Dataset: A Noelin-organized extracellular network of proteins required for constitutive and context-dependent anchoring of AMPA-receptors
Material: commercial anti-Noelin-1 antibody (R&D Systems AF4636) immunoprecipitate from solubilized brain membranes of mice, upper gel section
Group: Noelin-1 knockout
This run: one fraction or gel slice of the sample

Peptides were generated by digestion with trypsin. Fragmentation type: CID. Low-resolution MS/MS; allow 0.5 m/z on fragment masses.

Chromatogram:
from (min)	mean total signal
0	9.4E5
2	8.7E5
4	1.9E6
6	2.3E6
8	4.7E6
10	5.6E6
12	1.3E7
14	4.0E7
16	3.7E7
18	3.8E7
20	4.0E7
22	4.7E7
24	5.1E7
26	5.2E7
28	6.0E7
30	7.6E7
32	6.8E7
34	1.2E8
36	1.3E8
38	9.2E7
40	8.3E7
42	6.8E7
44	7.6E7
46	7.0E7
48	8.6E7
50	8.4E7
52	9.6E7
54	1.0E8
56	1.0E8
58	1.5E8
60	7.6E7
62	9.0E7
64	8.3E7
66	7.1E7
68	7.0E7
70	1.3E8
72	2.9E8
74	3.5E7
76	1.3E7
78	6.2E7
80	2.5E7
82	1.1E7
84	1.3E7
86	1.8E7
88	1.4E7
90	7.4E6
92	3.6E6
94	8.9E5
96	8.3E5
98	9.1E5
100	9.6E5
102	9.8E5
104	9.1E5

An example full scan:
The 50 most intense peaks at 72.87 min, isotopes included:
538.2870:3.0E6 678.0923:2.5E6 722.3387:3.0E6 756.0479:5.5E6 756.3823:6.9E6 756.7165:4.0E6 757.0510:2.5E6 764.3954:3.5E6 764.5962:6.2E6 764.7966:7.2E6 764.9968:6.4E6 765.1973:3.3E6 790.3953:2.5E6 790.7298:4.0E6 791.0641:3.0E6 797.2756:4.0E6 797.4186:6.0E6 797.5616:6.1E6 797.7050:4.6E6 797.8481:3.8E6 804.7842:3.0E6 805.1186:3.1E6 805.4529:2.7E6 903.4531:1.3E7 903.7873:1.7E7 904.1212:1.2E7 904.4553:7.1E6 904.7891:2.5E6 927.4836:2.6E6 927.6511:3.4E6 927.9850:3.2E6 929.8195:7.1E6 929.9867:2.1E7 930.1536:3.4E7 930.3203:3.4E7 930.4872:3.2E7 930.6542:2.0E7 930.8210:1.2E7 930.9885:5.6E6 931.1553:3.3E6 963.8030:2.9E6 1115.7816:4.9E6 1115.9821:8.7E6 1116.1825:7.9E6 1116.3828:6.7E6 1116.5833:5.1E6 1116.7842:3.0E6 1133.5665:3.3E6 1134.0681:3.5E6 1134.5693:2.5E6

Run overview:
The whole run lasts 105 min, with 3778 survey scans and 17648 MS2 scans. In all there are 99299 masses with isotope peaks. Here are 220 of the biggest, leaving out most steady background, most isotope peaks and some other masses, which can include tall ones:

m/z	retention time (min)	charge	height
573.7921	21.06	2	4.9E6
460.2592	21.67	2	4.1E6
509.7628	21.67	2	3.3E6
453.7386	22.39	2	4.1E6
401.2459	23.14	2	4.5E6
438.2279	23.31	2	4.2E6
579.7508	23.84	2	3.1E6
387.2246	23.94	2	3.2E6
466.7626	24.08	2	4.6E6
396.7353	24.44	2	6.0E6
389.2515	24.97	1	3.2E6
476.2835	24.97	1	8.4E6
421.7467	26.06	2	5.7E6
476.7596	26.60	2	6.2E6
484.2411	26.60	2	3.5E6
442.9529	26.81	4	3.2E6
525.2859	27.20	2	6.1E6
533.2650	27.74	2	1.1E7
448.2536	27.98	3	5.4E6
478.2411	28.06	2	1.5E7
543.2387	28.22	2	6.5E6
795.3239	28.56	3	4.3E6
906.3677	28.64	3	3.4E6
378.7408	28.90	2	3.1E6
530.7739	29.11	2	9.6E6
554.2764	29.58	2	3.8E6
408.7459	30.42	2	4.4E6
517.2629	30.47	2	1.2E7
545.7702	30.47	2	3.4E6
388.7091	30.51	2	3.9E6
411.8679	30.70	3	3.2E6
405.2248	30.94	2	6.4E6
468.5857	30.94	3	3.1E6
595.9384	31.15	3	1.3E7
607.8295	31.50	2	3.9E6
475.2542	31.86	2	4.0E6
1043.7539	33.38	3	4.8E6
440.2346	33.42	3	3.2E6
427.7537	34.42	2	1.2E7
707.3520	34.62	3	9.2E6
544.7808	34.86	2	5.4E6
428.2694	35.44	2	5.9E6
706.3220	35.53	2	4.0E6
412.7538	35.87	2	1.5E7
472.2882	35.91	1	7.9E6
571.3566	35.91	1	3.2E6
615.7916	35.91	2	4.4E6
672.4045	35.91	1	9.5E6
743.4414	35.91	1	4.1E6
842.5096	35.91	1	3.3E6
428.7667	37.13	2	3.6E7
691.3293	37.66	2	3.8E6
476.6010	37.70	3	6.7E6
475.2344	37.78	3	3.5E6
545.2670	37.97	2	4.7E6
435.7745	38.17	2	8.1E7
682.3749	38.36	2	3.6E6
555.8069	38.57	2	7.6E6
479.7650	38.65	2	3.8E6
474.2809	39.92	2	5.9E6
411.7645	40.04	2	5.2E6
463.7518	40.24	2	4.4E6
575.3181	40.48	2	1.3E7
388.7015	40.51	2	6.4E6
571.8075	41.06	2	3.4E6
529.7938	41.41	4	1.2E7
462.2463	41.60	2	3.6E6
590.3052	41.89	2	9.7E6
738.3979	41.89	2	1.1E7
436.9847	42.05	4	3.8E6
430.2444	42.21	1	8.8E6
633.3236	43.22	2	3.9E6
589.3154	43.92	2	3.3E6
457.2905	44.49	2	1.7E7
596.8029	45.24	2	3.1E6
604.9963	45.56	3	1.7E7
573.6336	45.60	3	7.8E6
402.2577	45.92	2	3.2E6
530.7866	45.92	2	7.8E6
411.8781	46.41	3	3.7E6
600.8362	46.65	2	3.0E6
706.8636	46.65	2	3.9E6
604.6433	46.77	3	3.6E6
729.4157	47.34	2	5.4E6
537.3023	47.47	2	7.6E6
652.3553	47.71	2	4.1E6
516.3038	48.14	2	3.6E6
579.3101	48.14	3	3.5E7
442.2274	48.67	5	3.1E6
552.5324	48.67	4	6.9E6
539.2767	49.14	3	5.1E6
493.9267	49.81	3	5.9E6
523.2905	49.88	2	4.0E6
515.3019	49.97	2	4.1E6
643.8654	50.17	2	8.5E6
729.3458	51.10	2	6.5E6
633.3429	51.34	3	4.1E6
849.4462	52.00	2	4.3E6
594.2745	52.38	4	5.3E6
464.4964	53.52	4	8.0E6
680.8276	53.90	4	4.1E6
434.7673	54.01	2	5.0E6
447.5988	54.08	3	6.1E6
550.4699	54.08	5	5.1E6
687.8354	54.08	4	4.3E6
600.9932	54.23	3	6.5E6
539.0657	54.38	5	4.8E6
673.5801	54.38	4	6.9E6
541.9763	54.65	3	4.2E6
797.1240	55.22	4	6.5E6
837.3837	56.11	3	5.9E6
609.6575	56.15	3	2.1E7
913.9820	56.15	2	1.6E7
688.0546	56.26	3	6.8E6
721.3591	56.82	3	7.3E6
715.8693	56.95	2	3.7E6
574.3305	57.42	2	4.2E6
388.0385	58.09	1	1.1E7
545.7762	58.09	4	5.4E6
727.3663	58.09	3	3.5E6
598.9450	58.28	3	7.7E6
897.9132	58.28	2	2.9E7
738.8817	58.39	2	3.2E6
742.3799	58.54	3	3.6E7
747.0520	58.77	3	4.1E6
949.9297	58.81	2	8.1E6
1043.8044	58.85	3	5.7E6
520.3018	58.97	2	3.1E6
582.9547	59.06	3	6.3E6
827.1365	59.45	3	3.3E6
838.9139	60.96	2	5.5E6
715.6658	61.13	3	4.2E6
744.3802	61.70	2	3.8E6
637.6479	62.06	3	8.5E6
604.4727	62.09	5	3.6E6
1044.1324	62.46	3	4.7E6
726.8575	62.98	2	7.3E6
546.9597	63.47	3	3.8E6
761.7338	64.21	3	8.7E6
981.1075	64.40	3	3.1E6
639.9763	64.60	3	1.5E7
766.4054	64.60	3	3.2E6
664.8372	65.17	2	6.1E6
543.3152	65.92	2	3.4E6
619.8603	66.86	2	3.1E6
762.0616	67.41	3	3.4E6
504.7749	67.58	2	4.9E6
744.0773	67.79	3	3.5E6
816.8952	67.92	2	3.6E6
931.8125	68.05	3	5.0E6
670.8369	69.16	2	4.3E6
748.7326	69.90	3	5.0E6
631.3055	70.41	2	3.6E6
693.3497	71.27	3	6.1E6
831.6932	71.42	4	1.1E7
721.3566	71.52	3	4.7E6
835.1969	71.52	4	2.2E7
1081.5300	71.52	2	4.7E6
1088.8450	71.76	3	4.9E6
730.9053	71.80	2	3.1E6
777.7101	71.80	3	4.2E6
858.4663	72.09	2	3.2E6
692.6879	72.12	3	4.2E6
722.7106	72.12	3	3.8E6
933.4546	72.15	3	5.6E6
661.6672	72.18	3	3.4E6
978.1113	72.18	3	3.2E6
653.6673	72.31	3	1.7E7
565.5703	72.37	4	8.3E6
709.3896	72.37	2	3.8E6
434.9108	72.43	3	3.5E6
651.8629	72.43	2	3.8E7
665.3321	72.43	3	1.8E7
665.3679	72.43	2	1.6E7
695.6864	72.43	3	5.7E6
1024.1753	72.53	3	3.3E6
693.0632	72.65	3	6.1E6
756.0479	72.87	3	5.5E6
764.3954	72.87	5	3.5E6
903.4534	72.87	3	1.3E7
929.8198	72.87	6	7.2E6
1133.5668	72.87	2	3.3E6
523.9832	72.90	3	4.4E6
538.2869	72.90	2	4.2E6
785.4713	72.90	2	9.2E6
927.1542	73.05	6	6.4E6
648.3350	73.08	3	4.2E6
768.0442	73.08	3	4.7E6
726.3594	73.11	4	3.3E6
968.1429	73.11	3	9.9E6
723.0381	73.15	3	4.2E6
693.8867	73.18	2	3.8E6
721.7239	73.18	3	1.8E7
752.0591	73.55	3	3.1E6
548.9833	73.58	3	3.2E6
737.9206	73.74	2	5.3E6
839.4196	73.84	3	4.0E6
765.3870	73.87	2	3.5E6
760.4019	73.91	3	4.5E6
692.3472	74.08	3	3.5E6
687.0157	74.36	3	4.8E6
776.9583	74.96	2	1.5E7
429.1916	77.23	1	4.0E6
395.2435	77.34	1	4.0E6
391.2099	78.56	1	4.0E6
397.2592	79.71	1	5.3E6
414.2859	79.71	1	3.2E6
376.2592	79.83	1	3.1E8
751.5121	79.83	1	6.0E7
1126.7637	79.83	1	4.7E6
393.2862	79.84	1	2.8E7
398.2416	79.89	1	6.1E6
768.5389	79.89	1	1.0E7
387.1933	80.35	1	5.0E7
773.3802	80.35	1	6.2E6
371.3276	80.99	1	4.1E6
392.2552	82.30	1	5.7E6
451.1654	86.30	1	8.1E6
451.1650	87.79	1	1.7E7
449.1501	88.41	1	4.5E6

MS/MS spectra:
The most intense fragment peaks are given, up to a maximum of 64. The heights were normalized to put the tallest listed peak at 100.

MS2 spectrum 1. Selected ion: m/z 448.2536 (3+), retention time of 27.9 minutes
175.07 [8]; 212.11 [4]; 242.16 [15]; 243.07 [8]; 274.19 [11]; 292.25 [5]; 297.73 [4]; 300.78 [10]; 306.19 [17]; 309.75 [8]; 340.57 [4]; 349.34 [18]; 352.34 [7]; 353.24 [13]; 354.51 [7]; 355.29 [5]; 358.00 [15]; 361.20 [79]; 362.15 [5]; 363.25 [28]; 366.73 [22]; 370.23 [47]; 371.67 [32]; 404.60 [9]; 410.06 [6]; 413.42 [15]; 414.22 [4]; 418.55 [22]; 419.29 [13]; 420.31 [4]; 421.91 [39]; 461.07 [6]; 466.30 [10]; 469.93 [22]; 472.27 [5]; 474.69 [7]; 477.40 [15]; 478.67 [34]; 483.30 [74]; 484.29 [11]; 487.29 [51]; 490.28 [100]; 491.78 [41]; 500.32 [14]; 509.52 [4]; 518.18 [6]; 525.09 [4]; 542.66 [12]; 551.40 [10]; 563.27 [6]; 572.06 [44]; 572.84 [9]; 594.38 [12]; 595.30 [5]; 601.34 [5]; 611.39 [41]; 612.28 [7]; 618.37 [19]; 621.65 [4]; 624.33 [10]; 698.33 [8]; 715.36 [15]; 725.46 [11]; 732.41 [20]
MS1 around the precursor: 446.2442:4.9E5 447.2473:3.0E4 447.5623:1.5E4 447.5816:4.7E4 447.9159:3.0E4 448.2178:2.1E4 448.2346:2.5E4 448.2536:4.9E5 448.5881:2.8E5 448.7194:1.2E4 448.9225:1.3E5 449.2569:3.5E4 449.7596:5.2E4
Candidate: KLQLQNQESVR
Certainty: 99%
Protein: a variant or close relative of SRC kinase signaling inhibitor 1 (Srcin1, Q9QWI6)
Ion assignments: 175.07 (y1), 242.16 (b2), 274.19 (y2), 306.19 (b5 2+), 309.75 (y5 2+), 353.24 (b3-NH3), 361.20 (y3), 362.15 (y3 isotope), 363.25 (b6 2+), 366.73 (y6 2+), 370.23 (b3), 466.30 (b4-NH3), 472.27 (y4-H2O), 483.30 (b4), 484.29 (b4 isotope), 487.29 (y8 2+), 490.28 (y4), 491.78 (b8 2+), 551.40 (y9 2+), 611.39 (b5), 612.28 (b5 isotope), 618.37 (y5), 715.36 (y6-NH3), 725.46 (b6), 732.41 (y6)

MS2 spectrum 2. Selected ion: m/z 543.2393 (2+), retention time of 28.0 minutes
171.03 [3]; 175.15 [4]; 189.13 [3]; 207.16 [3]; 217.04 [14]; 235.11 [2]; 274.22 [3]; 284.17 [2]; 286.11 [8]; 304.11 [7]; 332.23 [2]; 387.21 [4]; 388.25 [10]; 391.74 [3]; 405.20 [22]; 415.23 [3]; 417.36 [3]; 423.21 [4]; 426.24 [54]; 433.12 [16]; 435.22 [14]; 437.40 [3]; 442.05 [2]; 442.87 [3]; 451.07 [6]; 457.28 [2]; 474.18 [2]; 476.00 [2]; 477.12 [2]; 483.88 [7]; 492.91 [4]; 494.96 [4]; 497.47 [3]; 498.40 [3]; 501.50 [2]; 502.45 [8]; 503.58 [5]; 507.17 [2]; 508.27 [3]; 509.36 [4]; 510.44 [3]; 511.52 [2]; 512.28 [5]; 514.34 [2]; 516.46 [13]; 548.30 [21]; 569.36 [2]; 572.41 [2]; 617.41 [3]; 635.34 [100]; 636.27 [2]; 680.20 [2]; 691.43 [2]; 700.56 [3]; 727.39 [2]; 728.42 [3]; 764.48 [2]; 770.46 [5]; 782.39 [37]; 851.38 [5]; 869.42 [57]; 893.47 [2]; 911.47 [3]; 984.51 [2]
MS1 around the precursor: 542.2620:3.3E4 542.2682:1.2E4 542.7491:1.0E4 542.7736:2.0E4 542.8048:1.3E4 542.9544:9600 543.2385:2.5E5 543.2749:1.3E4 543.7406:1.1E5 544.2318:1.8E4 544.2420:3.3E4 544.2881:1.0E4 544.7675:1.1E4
Candidate: TDSFSC(+57.02)NVR
Certainty: 99%
Protein: Immunoglobulin heavy constant gamma 2B (Ighg2b, P01867)
Ion assignments: 175.15 (y1), 189.13 (a2), 217.04 (b2), 274.22 (y2), 286.11 (b3-H2O), 304.11 (b3), 388.25 (y3), 391.74 (y6 2+), 423.21 (a4), 426.24 (y7-H2O 2+), 433.12 (b4-H2O), 435.22 (y7 2+), 548.30 (y4), 617.41 (y5-H2O), 635.34 (y5), 636.27 (y5 isotope), 782.39 (y6), 851.38 (y7-H2O), 869.42 (y7), 911.47 (b8), 984.51 (y8)

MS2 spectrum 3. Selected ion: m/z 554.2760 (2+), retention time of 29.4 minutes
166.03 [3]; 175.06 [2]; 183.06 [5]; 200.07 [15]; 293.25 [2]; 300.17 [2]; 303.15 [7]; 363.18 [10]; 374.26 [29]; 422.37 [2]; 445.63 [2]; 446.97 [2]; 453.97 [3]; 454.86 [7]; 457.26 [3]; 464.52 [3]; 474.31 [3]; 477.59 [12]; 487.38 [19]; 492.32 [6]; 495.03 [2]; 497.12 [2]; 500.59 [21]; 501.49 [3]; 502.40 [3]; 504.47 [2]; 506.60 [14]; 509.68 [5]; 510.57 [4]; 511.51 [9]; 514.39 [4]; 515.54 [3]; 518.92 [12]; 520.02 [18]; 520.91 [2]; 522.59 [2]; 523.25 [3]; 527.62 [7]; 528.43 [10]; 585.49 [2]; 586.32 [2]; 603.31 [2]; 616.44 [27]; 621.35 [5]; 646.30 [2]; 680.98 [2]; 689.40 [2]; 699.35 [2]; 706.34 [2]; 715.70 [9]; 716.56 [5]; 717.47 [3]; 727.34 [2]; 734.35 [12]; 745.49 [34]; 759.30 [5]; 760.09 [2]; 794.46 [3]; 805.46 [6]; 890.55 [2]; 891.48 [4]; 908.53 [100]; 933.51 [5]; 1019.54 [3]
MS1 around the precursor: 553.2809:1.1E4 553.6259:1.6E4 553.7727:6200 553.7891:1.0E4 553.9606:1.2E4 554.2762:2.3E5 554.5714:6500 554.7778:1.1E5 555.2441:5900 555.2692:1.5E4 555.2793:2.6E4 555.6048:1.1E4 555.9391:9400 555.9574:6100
Candidate: AQYEEIAQR
Certainty: 99%
Protein: Keratin, type II cytoskeletal 2 epidermal (KRT2, P35908, Homo sapiens) (or a close relative), a common contaminant
Ion assignments: 175.06 (y1), 183.06 (b2-NH3), 200.07 (b2), 303.15 (y2), 363.18 (b3), 374.26 (y3), 454.86 (y7 2+), 474.31 (b4-H2O), 487.38 (y4), 492.32 (b4), 518.92 (y8 2+), 603.31 (b5-H2O), 616.44 (y5), 621.35 (b5), 734.35 (b6), 745.49 (y6), 805.46 (b7), 890.55 (y7-H2O), 891.48 (y7-NH3), 908.53 (y7), 933.51 (b8), 1019.54 (y8-NH3)

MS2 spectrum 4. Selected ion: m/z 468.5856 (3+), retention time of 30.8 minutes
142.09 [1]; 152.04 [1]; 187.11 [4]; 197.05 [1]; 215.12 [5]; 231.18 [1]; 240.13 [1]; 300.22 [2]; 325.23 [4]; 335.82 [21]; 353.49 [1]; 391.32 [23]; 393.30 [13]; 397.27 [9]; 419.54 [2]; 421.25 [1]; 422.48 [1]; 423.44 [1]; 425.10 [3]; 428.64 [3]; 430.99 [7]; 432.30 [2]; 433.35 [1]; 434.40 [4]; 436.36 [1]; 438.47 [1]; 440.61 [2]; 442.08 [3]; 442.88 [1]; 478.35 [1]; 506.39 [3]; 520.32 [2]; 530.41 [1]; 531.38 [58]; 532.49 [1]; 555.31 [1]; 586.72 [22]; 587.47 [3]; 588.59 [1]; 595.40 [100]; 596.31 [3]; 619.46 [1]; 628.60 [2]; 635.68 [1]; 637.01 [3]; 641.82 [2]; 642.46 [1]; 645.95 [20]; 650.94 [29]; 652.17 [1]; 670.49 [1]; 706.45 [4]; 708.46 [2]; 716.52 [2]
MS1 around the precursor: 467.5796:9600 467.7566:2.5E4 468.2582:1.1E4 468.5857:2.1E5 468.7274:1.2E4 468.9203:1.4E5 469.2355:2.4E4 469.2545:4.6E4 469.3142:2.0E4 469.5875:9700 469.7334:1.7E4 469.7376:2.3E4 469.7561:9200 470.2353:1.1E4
Candidate: LTQYIDGQGRPR
Certainty: 99%
Protein: Calcium/calmodulin-dependent protein kinase type II subunit beta (Camk2b, P28652) (or a close relative)
Ion assignments: 187.11 (a2), 325.23 (b3-H2O), 335.82 (y6 2+), 391.32 (y10-H2O 3+), 393.30 (y7 2+), 397.27 (y10 3+), 506.39 (b4), 531.38 (y9 2+), 586.72 (y10-H2O 2+ or y10-NH3 2+), 595.40 (y10 2+ or y5-H2O), 637.01 (y11-H2O 2+), 645.95 (y11 2+)

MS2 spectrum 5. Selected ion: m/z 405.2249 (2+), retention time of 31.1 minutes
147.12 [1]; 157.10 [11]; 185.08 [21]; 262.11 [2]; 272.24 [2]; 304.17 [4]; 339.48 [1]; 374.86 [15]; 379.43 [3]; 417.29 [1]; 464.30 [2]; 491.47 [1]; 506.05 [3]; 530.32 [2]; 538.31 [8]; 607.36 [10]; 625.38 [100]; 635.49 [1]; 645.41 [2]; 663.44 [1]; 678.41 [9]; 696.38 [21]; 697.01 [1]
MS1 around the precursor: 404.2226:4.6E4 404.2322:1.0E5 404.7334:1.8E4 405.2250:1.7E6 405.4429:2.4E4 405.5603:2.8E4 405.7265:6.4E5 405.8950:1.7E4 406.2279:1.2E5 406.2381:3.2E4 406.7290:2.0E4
Candidate: LASYLDK
Certainty: 99%
Protein: Keratin, type I cytoskeletal 9 (KRT9, P35527, Homo sapiens) (or a close relative), a common contaminant
Ion assignments: 147.12 (y1), 157.10 (a2), 185.08 (b2), 262.11 (y2), 304.17 (y5-H2O 2+), 530.32 (b5-H2O), 538.31 (y4), 607.36 (y5-H2O), 625.38 (y5), 645.41 (b6-H2O), 663.44 (b6), 678.41 (y6-H2O), 696.38 (y6)

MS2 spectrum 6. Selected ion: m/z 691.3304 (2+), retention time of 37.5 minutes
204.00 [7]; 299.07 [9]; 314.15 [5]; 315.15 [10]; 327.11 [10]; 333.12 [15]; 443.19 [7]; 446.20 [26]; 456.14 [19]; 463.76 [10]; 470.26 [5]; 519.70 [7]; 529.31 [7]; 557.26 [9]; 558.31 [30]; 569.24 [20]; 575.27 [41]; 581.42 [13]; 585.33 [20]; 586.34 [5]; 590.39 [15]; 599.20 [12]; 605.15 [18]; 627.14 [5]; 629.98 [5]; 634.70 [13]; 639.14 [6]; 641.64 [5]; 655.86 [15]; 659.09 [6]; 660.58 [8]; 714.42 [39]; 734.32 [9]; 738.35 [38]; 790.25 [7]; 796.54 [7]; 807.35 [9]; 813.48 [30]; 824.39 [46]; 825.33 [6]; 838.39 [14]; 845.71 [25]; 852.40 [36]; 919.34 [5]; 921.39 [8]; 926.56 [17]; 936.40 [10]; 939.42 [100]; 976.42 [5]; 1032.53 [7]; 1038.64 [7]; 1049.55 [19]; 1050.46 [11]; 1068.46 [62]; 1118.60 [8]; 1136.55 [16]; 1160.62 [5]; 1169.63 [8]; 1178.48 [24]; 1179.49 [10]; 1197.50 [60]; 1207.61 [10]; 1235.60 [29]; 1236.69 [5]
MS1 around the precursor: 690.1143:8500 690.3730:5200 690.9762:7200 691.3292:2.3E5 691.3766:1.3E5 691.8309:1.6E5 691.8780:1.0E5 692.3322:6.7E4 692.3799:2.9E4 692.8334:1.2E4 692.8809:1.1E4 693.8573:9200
Candidate: ALEESNYELEGK
Certainty: 99%
Protein: Keratin, type I cytoskeletal 10 (KRT10, P13645, Homo sapiens) (or a close relative), a common contaminant
Ion assignments: 204.00 (y2), 314.15 (b3), 315.15 (y3-H2O), 333.12 (y3), 443.19 (b4), 446.20 (y4), 470.26 (y8 2+), 557.26 (y5-H2O), 575.27 (y5), 590.39 (y10-H2O 2+), 599.20 (y10 2+), 627.14 (b6-NH3), 655.86 (y11 2+), 738.35 (y6), 790.25 (b7-NH3), 807.35 (b7), 852.40 (y7), 919.34 (b8-NH3), 921.39 (y8-H2O), 936.40 (b8), 939.42 (y8), 1032.53 (b9-NH3), 1049.55 (b9), 1068.46 (y9), 1160.62 (b10-H2O), 1178.48 (b10), 1197.50 (y10), 1235.60 (b11), 1236.69 (b11 isotope)

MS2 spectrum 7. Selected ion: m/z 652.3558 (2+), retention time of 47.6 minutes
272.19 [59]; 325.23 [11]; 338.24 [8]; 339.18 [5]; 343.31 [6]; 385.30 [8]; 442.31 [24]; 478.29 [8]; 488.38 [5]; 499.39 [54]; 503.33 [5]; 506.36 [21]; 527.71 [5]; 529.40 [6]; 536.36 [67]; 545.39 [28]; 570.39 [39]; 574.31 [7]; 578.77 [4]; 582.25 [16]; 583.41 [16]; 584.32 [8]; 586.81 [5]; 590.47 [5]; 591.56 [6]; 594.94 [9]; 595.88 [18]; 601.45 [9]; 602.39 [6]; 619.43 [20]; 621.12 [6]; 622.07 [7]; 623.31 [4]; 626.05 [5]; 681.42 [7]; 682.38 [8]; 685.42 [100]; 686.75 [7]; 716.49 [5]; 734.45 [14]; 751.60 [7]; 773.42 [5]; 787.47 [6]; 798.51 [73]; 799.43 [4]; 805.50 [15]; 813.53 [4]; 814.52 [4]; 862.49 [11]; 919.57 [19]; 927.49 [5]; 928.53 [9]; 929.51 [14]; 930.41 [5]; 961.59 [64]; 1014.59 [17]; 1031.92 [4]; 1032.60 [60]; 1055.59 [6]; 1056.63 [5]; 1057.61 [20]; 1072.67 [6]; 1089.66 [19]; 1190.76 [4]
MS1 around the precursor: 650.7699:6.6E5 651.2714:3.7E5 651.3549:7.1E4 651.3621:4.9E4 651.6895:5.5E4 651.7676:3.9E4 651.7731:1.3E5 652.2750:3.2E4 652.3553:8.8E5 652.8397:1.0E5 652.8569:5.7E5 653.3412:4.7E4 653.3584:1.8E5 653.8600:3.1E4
Candidate: ITQYLDAGGIPR
Certainty: 99%
Protein: Calcium/calmodulin-dependent protein kinase type II subunit alpha (Camk2a, P11798)
Ion assignments: 272.19 (y2), 325.23 (b3-H2O), 343.31 (b3), 385.30 (y3), 442.31 (y4), 478.29 (a4), 488.38 (b4-H2O), 499.39 (y5), 506.36 (b4), 536.36 (y10-H2O 2+), 545.39 (y10 2+), 570.39 (y6), 591.56 (a5), 595.88 (y11 2+), 601.45 (b5-H2O), 619.43 (b5), 685.42 (y7), 716.49 (b6-H2O), 734.45 (b6), 787.47 (b7-H2O), 798.51 (y8), 799.43 (y8 isotope), 805.50 (b7), 862.49 (b8), 919.57 (b9), 961.59 (y9), 1014.59 (b10-H2O), 1032.60 (b10), 1072.67 (y10-NH3), 1089.66 (y10), 1190.76 (y11)

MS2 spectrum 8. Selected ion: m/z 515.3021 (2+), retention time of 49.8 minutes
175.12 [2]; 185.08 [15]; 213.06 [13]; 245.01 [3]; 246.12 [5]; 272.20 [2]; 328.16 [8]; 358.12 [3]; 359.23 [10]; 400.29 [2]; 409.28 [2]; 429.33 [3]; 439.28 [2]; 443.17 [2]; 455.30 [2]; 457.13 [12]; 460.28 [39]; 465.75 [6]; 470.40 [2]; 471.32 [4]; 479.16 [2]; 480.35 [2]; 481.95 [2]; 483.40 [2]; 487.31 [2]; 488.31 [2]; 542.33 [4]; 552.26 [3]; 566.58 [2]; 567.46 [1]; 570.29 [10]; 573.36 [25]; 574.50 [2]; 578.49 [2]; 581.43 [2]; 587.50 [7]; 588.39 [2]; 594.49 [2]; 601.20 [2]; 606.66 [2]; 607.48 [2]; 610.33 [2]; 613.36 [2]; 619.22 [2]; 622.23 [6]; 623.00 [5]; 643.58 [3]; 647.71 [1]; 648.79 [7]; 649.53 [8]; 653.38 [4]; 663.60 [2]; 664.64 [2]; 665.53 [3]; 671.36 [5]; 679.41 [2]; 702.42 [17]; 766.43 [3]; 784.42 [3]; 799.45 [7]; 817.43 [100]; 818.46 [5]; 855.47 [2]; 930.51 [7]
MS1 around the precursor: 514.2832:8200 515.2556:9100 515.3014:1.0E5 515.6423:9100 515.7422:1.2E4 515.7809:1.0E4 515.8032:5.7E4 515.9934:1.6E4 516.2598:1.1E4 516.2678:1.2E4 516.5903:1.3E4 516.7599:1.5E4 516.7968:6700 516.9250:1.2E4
Candidate: VLDELTLAR
Certainty: 99%
Protein: Keratin, type I cytoskeletal 16 (KRT16, P08779, Homo sapiens) (or a close relative), a common contaminant
Ion assignments: 175.12 (y1), 185.08 (a2), 213.06 (b2), 246.12 (y2), 328.16 (b3), 359.23 (y3), 409.28 (y7 2+), 457.13 (b4), 460.28 (y4), 465.75 (y8 2+), 542.33 (a5), 552.26 (b5-H2O), 570.29 (b5), 573.36 (y5), 574.50 (y5 isotope), 653.38 (b6-H2O), 671.36 (b6), 702.42 (y6), 766.43 (b7-H2O), 784.42 (b7), 799.45 (y7-H2O), 817.43 (y7), 818.46 (y7 isotope), 855.47 (b8), 930.51 (y8)

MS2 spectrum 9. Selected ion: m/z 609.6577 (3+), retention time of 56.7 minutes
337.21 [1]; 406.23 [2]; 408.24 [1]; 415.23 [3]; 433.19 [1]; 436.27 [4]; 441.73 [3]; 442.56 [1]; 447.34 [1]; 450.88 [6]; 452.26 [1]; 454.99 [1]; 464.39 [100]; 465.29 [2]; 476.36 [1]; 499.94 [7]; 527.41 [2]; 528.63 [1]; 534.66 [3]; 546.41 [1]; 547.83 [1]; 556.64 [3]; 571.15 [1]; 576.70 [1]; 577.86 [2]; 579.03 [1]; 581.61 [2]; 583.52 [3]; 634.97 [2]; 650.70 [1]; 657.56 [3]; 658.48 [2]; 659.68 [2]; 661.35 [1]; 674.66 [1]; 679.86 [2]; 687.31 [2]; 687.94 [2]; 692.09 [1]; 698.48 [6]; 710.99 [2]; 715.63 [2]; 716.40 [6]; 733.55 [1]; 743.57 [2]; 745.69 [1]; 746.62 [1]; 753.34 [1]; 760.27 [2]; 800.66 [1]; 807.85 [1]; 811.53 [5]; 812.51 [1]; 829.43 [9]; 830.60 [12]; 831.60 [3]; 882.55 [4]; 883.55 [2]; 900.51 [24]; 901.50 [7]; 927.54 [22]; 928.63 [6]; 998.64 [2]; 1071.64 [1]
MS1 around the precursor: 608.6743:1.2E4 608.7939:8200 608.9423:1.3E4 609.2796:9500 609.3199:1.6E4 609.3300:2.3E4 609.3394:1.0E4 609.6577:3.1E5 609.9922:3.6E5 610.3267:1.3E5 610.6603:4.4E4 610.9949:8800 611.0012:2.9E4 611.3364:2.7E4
Candidate: GENGPGGFIVLKSANNPR
Certainty: 90%
Protein: StAR-related lipid transfer protein 3 (Stard3, Q61542)
Ion assignments: 415.23 (b9 2+), 464.39 (b10 2+), 499.94 (y9 2+), 556.64 (y10 2+), 698.48 (b8-H2O), 716.40 (b8), 811.53 (b9-H2O), 812.51 (b9-H2O isotope), 829.43 (b9), 882.55 (y8-NH3), 883.55 (y8-NH3 isotope), 900.51 (a10)

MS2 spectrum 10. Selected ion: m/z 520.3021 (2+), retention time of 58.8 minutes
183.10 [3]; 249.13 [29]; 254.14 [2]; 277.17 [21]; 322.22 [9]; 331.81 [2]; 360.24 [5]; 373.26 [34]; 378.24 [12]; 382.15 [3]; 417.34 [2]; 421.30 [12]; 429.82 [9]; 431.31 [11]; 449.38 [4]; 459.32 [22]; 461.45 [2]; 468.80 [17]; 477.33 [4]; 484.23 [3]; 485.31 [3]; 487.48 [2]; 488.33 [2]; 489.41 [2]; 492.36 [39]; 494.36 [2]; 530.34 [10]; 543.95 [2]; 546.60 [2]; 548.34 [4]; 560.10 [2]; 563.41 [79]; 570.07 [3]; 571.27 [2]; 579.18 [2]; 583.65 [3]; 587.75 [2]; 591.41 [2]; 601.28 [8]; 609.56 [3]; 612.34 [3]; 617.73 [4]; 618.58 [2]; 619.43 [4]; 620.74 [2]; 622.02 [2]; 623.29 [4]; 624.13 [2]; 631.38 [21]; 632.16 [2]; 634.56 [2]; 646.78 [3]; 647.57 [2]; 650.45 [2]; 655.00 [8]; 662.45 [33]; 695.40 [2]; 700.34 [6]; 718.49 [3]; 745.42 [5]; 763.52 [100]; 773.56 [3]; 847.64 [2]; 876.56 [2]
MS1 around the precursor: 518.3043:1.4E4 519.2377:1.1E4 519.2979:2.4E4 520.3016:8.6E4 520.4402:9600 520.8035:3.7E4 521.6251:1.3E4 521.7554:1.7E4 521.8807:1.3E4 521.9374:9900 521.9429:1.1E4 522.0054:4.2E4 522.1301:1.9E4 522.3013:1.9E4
Candidate: YLTVAAVFR
Certainty: 99%
Protein: Tubulin beta-4B chain (Tubb4b, P68372) (or a close relative)
Ion assignments: 249.13 (a2), 277.17 (b2), 322.22 (y2), 331.81 (y6 2+), 360.24 (b3-H2O), 373.26 (y7-H2O 2+), 378.24 (b3), 421.30 (y3), 429.82 (y8-H2O 2+), 459.32 (b4-H2O), 477.33 (b4), 492.36 (y4), 530.34 (b5-H2O), 548.34 (b5), 563.41 (y5), 601.28 (b6-H2O), 619.43 (b6), 662.45 (y6), 718.49 (b7), 745.42 (y7-H2O), 763.52 (y7), 876.56 (y8)

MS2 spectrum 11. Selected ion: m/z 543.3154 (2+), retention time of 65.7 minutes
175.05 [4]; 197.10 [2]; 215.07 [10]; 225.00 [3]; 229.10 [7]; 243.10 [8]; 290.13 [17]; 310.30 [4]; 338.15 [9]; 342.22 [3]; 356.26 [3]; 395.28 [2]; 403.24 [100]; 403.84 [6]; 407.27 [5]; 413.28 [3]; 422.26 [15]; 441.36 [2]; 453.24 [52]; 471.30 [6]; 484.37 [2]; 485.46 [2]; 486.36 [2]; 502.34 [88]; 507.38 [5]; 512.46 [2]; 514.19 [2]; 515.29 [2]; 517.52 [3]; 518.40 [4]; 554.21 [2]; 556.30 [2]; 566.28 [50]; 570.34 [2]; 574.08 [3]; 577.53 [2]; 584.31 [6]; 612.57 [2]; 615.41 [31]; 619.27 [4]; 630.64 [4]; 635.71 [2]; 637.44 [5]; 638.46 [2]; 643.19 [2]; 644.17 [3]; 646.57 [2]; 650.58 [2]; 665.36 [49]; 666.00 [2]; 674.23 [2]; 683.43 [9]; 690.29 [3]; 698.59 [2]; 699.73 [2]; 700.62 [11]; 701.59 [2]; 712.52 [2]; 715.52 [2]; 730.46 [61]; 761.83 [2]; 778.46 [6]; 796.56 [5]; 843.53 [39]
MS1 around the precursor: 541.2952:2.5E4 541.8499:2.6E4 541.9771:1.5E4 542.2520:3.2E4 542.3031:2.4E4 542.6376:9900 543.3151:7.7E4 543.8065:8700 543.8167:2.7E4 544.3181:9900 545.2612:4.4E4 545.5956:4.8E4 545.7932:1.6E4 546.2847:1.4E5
Candidate: EIIDLVLDR
Certainty: 99%
Protein: Tubulin alpha-1A chain (Tuba1a, P68369) (or a close relative)
Ion assignments: 215.07 (a2), 243.10 (b2), 290.13 (y2), 338.15 (b3-H2O), 356.26 (b3), 403.24 (y3), 422.26 (y7 2+), 453.24 (b4-H2O), 471.30 (b4), 484.37 (y4-H2O), 502.34 (y4), 566.28 (b5-H2O), 584.31 (b5), 615.41 (y5), 665.36 (b6-H2O), 683.43 (b6), 712.52 (y6-H2O), 730.46 (y6), 778.46 (b7-H2O), 796.56 (b7), 843.53 (y7)

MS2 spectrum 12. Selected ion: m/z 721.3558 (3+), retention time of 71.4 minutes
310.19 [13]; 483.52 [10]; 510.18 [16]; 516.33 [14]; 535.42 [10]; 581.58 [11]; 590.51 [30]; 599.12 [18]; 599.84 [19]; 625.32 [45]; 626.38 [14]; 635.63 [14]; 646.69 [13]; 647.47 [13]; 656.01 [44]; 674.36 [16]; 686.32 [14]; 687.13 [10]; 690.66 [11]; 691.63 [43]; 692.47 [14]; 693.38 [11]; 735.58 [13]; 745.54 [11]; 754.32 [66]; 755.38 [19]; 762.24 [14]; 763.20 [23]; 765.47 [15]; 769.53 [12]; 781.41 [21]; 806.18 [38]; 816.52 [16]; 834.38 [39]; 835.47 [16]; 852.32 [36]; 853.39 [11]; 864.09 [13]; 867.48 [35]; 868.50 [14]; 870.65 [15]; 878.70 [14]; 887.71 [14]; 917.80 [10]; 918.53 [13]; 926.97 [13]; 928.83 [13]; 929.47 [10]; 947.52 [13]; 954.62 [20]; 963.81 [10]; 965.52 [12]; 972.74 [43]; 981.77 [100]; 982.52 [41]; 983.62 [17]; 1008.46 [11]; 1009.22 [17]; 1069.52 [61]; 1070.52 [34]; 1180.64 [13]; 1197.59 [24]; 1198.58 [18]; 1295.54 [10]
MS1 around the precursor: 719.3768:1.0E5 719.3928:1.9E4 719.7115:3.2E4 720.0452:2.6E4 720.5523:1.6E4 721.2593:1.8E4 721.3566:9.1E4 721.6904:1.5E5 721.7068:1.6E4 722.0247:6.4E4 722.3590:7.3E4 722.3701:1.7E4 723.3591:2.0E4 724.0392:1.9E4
Candidate: SLSTYSAAALQSDLEDSLYK
Certainty: 99%
Protein: SRC kinase signaling inhibitor 1 (Srcin1, A0A571BDG0)
Ion assignments: 310.19 (y2), 483.52 (b10 2+), 510.18 (y4), 535.42 (y9 2+), 625.32 (y5), 626.38 (y5 isotope), 656.01 (y11 2+), 691.63 (y12 2+), 754.32 (y6), 755.38 (y6 isotope), 769.53 (b15 2+), 781.41 (b8), 806.18 (y15 2+), 834.38 (b9-H2O), 835.47 (b9-H2O isotope), 852.32 (b9), 853.39 (b9 isotope), 867.48 (y7), 868.50 (y7 isotope), 870.65 (b17 2+), 887.71 (y16 2+), 926.97 (b18 2+), 947.52 (b10-H2O), 965.52 (b10), 981.77 (y18 2+), 982.52 (y8), 983.62 (y8 isotope), 1008.46 (b19 2+), 1069.52 (y9), 1070.52 (y9 isotope), 1180.64 (b12), 1197.59 (y10), 1198.58 (y10 isotope), 1295.54 (b13)

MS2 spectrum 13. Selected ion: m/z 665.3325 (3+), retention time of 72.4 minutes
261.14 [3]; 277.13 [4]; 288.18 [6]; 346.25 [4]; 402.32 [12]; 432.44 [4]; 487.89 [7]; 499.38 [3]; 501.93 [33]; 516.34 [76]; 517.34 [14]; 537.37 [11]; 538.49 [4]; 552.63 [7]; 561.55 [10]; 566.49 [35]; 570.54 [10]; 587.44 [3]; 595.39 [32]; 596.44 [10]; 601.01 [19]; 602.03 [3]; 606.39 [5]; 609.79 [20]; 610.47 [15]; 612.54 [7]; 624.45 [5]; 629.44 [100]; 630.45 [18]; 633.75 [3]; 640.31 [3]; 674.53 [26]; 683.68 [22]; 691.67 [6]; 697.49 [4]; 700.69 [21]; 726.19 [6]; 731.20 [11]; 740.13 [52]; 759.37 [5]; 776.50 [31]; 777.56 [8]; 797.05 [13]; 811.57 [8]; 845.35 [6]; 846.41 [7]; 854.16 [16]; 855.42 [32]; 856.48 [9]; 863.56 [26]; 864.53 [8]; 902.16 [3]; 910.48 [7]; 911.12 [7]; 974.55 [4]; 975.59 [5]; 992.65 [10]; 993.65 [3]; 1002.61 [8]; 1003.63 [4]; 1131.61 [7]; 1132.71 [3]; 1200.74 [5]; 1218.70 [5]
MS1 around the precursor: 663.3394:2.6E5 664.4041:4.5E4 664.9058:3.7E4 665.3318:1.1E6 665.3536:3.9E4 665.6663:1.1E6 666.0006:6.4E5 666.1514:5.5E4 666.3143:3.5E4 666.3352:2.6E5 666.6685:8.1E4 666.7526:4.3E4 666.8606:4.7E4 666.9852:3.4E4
Candidate: THNLEPYFESFINNLR
Certainty: 99%
Protein: Keratin, type II cytoskeletal 1 (KRT1, P04264, Homo sapiens) (or a close relative), a common contaminant
Ion assignments: 288.18 (y2), 402.32 (y3), 432.44 (y7 2+), 499.38 (y4-NH3), 501.93 (b8 2+), 516.34 (y4), 517.34 (y4 isotope), 561.55 (y9-H2O 2+), 566.49 (b9 2+), 570.54 (y9 2+), 595.39 (b5), 596.44 (b5 isotope), 601.01 (b10-H2O 2+), 609.79 (b10 2+), 629.44 (y5), 630.45 (y5 isotope), 674.53 (b11-H2O 2+ or b6-H2O), 683.68 (b11 2+), 700.69 (y11 2+), 740.13 (b12 2+), 776.50 (y6), 777.56 (y6 isotope), 797.05 (b13 2+), 854.16 (b14 2+), 855.42 (b7), 856.48 (b7 isotope), 863.56 (y7), 864.53 (y7 isotope), 910.48 (b15 2+), 975.59 (y8-NH3), 992.65 (y8), 993.65 (y8 isotope), 1002.61 (b8), 1003.63 (b8 isotope), 1131.61 (b9), 1132.71 (b9 isotope), 1218.70 (b10)

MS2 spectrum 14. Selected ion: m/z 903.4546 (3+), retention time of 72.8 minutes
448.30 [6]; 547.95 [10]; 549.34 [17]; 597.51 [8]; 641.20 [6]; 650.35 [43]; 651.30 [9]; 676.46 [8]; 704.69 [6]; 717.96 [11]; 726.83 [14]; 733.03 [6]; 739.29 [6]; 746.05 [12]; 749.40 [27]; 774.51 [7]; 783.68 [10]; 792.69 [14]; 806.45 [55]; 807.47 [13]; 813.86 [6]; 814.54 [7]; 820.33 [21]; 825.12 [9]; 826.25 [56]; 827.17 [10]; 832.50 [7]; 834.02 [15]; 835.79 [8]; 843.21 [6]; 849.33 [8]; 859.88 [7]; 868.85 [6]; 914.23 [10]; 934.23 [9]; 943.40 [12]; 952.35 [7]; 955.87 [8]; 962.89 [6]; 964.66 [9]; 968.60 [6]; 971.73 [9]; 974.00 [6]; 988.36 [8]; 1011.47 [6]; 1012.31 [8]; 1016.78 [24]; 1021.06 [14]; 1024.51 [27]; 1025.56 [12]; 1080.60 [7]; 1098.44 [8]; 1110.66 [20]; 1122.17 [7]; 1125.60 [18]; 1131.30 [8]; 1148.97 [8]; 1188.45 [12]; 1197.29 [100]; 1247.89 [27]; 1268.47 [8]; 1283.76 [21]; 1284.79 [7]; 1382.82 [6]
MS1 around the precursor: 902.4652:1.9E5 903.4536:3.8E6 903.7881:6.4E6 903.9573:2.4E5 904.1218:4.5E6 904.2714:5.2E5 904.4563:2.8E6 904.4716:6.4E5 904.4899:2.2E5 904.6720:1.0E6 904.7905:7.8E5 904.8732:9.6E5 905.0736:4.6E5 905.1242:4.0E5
Candidate: LTTPTYGDLNHLVSATMSGVTTC(+57.02)LR
Certainty: 99%
Protein: Tubulin beta-2A chain (Tubb2a, Q7TMM9) (or a close relative)
Ion assignments: 448.30 (y3), 549.34 (y4), 650.35 (y5), 651.30 (y5 isotope), 749.40 (y6), 783.68 (b15-H2O 2+), 806.45 (y7), 807.47 (y7 isotope), 826.25 (y23-H2O 3+), 834.02 (b16-H2O 2+), 843.21 (b16 2+), 849.33 (b8), 971.73 (b19-H2O 2+), 988.36 (y18 2+), 1016.78 (y19 2+), 1021.06 (b20-H2O 2+), 1024.51 (y9), 1025.56 (y9 isotope), 1080.60 (b21 2+), 1122.17 (b22-H2O 2+), 1125.60 (y10), 1131.30 (b22 2+), 1148.97 (y21 2+), 1197.29 (y22 2+), 1247.89 (y23 2+), 1283.76 (y12), 1284.79 (y12 isotope), 1382.82 (y13)

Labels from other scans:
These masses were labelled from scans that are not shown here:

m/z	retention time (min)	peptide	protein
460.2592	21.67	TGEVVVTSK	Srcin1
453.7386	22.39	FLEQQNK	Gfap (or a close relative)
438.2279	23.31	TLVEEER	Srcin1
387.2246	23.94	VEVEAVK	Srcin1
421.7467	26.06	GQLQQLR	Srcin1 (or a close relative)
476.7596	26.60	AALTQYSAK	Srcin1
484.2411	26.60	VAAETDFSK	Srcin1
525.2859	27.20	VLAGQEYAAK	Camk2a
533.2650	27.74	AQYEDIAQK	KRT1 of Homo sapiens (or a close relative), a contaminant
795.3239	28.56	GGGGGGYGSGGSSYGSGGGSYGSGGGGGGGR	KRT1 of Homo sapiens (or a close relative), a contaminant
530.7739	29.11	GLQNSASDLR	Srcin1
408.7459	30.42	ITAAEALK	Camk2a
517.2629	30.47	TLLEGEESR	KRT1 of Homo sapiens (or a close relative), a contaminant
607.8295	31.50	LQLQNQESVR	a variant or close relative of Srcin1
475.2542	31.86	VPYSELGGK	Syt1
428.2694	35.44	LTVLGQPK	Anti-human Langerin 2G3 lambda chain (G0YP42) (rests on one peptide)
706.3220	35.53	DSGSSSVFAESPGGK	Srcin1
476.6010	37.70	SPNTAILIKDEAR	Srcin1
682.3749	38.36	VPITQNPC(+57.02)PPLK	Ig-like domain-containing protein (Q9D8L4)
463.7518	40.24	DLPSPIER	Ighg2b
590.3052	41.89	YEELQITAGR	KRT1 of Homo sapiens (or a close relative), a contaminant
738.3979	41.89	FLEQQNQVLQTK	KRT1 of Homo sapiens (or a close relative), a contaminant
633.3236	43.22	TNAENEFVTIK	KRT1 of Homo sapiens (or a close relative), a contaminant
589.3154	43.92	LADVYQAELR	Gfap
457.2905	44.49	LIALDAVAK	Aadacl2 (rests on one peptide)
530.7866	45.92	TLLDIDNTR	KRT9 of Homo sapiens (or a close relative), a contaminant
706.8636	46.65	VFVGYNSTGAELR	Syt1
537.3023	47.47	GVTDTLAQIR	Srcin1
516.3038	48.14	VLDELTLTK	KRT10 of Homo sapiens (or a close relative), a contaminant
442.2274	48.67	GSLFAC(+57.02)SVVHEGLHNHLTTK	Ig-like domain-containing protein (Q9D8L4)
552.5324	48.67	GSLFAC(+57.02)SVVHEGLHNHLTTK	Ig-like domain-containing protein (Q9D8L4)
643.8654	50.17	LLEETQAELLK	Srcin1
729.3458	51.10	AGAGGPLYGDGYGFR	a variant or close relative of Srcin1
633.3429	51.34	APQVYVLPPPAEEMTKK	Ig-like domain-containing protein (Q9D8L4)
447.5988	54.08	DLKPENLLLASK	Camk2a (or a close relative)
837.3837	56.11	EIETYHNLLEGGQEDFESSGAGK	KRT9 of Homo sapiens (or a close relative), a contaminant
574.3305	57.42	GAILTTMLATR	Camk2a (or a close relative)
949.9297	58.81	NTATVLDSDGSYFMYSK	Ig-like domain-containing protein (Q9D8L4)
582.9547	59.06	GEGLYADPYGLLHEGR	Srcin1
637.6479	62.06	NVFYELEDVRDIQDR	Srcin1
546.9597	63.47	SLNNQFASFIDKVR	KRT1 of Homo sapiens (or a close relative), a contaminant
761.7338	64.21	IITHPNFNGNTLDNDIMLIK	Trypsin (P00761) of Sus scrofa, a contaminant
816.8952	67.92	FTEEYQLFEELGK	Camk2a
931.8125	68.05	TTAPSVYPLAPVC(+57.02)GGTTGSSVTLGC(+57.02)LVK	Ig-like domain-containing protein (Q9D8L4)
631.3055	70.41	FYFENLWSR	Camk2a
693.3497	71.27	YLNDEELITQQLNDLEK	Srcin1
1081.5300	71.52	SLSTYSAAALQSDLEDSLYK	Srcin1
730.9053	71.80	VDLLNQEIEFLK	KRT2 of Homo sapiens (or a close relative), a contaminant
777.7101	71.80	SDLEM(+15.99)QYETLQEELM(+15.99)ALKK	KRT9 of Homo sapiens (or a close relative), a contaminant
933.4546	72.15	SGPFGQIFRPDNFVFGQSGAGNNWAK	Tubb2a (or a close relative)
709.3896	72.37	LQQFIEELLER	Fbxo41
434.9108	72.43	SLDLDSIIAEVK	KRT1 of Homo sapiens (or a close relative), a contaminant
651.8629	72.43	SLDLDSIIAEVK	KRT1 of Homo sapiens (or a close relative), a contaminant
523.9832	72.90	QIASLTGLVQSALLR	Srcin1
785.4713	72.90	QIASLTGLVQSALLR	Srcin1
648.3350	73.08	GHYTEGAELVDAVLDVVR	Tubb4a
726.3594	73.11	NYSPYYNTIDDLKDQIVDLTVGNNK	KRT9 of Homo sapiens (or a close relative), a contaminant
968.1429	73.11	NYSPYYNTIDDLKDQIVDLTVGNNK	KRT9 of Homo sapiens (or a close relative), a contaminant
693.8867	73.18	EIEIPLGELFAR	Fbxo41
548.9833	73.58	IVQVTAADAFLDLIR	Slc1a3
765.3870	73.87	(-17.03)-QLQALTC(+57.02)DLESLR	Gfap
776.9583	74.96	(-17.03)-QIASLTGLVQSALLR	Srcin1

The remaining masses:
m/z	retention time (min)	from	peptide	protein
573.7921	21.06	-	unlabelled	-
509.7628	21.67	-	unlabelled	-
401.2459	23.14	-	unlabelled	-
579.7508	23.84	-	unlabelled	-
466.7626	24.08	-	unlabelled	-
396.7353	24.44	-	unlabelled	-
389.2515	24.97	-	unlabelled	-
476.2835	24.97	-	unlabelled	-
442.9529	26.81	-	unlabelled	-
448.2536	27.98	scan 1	KLQLQNQESVR	a variant or close relative of Srcin1
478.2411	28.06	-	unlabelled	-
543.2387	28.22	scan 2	TDSFSC(+57.02)NVR	Ighg2b
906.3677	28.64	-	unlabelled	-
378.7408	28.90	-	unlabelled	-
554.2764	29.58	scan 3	AQYEEIAQR	KRT2 of Homo sapiens (or a close relative), a contaminant
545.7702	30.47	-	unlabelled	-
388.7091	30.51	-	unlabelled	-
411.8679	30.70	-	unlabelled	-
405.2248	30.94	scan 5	LASYLDK	KRT9 of Homo sapiens (or a close relative), a contaminant
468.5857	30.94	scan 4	LTQYIDGQGRPR	Camk2b (or a close relative)
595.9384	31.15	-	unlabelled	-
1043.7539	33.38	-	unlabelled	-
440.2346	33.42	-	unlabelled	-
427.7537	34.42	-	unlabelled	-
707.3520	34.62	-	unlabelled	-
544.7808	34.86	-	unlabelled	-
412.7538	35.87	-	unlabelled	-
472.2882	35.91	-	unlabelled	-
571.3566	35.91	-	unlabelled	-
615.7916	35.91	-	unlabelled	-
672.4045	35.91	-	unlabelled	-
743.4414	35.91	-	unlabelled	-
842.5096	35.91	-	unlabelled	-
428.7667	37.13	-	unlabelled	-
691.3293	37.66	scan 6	ALEESNYELEGK	KRT10 of Homo sapiens (or a close relative), a contaminant
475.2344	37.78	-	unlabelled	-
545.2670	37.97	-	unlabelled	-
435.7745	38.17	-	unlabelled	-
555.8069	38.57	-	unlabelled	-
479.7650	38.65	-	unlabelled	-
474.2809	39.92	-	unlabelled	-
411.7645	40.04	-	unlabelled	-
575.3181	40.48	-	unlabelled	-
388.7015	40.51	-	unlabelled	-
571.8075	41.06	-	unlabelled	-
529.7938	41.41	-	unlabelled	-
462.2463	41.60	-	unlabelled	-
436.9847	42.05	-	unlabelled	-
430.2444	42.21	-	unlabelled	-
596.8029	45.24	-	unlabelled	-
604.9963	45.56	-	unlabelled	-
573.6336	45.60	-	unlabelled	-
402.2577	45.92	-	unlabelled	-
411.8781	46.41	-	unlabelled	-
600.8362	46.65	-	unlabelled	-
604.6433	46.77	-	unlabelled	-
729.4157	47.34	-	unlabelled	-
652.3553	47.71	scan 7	ITQYLDAGGIPR	Camk2a
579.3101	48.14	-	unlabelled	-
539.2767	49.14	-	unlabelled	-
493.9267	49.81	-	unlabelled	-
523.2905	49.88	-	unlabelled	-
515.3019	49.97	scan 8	VLDELTLAR	KRT16 of Homo sapiens (or a close relative), a contaminant
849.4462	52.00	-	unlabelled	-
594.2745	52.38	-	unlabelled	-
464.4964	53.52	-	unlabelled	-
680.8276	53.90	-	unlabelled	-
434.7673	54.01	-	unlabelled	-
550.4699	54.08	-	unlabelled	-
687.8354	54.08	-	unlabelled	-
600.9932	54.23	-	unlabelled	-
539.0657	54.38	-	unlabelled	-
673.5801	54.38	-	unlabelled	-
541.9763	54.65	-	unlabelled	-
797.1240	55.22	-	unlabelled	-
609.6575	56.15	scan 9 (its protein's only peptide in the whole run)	GENGPGGFIVLKSANNPR	Stard3 (rests on one peptide)
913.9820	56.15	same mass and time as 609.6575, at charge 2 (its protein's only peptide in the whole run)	GENGPGGFIVLKSANNPR	Stard3 (rests on one peptide)
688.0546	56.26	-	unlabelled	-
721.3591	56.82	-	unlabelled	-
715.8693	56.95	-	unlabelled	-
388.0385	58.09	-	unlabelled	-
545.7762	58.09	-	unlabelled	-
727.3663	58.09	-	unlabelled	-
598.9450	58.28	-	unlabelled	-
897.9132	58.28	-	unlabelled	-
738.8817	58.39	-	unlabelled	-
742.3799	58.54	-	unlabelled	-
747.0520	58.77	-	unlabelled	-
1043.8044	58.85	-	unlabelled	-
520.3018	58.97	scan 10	YLTVAAVFR	Tubb4b (or a close relative)
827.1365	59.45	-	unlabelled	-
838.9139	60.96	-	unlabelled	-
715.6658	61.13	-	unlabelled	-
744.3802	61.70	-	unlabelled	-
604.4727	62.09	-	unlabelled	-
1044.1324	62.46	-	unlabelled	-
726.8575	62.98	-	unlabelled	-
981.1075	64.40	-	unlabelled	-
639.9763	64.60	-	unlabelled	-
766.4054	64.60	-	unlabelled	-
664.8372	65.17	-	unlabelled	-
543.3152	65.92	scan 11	EIIDLVLDR	Tuba1a (or a close relative)
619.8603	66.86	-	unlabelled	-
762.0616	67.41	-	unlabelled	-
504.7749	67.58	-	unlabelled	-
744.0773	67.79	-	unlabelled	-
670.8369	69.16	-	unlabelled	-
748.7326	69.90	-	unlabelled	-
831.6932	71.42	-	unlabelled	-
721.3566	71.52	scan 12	SLSTYSAAALQSDLEDSLYK	Srcin1
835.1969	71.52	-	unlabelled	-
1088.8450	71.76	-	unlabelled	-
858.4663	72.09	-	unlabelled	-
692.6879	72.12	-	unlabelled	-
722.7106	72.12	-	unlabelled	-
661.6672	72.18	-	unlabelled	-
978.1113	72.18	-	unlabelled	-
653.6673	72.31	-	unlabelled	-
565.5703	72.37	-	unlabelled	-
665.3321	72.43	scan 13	THNLEPYFESFINNLR	KRT1 of Homo sapiens (or a close relative), a contaminant
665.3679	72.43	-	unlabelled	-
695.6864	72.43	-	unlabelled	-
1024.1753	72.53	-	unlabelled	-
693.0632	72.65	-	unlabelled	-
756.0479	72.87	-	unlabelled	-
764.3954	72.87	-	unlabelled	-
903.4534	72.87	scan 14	LTTPTYGDLNHLVSATMSGVTTC(+57.02)LR	Tubb2a (or a close relative)
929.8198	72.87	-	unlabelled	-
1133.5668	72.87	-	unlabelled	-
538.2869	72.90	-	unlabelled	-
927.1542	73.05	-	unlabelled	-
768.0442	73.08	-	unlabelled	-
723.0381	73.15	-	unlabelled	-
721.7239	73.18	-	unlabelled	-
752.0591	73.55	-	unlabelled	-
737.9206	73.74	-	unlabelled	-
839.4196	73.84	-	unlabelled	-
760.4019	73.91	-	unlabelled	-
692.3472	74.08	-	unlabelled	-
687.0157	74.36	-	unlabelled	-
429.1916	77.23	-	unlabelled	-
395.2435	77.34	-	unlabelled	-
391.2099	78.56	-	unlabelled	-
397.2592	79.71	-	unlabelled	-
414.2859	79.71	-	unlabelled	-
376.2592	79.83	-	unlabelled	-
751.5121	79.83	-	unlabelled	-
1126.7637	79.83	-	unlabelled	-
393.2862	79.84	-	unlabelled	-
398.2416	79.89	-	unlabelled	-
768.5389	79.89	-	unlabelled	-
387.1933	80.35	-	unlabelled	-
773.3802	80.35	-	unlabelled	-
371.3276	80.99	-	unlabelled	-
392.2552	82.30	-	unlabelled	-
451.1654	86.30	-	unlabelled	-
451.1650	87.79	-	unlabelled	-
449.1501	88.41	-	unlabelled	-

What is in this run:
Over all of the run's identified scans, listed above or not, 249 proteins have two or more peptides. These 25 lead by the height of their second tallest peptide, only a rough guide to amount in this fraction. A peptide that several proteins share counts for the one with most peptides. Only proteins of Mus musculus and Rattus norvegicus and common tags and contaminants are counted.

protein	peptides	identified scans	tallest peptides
Trypsin (P00761, Sus scrofa), a common contaminant	16	65	1.8E8 5.2E7 3.8E7
Keratin, type II cytoskeletal 1 (KRT1, P04264, Homo sapiens), a common contaminant	50	109	3.8E7 1.8E7 1.2E7
SRC kinase signaling inhibitor 1 (Srcin1, Q9QWI6)	101	194	1.5E7 9.6E6 8.5E6
Ig-like domain-containing protein (Q9D8L4)	19	53	2.0E7 8.1E6 5.0E6
Keratin, type I cytoskeletal 9 (KRT9, P35527, Homo sapiens), a common contaminant	37	74	9.9E6 7.8E6 6.7E6
Calcium/calmodulin-dependent protein kinase type II subunit alpha (Camk2a, P11798)	25	48	6.1E6 6.1E6 4.4E6
Tubulin beta-2A chain (Tubb2a, Q7TMM9)	28	80	1.3E7 5.6E6 4.9E6
Immunoglobulin heavy constant gamma 2B (Ighg2b, P01867)	11	22	6.5E6 4.4E6 2.8E6
Synaptotagmin-1 (Syt1, P46096)	23	38	4.0E6 3.9E6 2.4E6
Keratin, type I cytoskeletal 10 (KRT10, P13645, Homo sapiens), a common contaminant	31	48	4.2E6 3.8E6 3.8E6
F-box only protein 41 (Fbxo41, Q6NS60)	30	36	3.8E6 3.8E6 1.4E6
Glial fibrillary acidic protein (Gfap, P03995)	39	54	4.1E6 3.5E6 3.3E6
Tubulin alpha-1A chain (Tuba1a, P68369) (or a close relative)	25	54	4.8E6 3.4E6 2.9E6
Keratin, type II cytoskeletal 2 epidermal (KRT2, P35908, Homo sapiens), a common contaminant	35	52	3.8E6 3.1E6 2.4E6
Keratin, type I cytoskeletal 16 (KRT16, P08779, Homo sapiens), a common contaminant	29	46	4.1E6 2.7E6 2.2E6
SRC kinase signaling inhibitor 1 (Srcin1, A0A571BDG0)	5	9	4.7E6 2.5E6 3.1E5
Gephyrin (Gphn, Q8BUV3)	38	50	2.3E6 2.2E6 2.1E6
Actin, cytoplasmic 1 (Actb, P60710)	19	32	2.4E6 2.2E6 1.9E6
Calcium/calmodulin-dependent protein kinase type II subunit beta (Camk2b, P28652)	17	28	3.1E6 2.0E6 1.8E6
Tubulin alpha-1B chain (Tuba1b, P05213) (or a close relative)	3	5	1.9E6 1.9E6 1.6E5
Keratin, type II cytoskeletal 6A (KRT6A, P02538, Homo sapiens), a common contaminant	25	35	1.8E6 1.8E6 1.6E6
Zinc transporter ZIP10 (Slc39a10, Q6P5F6)	20	25	2.5E6 1.8E6 1.8E6
Beta-hexosaminidase subunit alpha (Hexa, P29416)	16	22	2.0E6 1.8E6 1.8E6
Sodium/potassium-transporting ATPase subunit alpha-3 (Atp1a3, Q6PIC6)	45	63	2.2E6 1.7E6 1.6E6
Tubulin beta-4B chain (Tubb4b, P68372)	9	20	3.1E6 1.7E6 1.3E6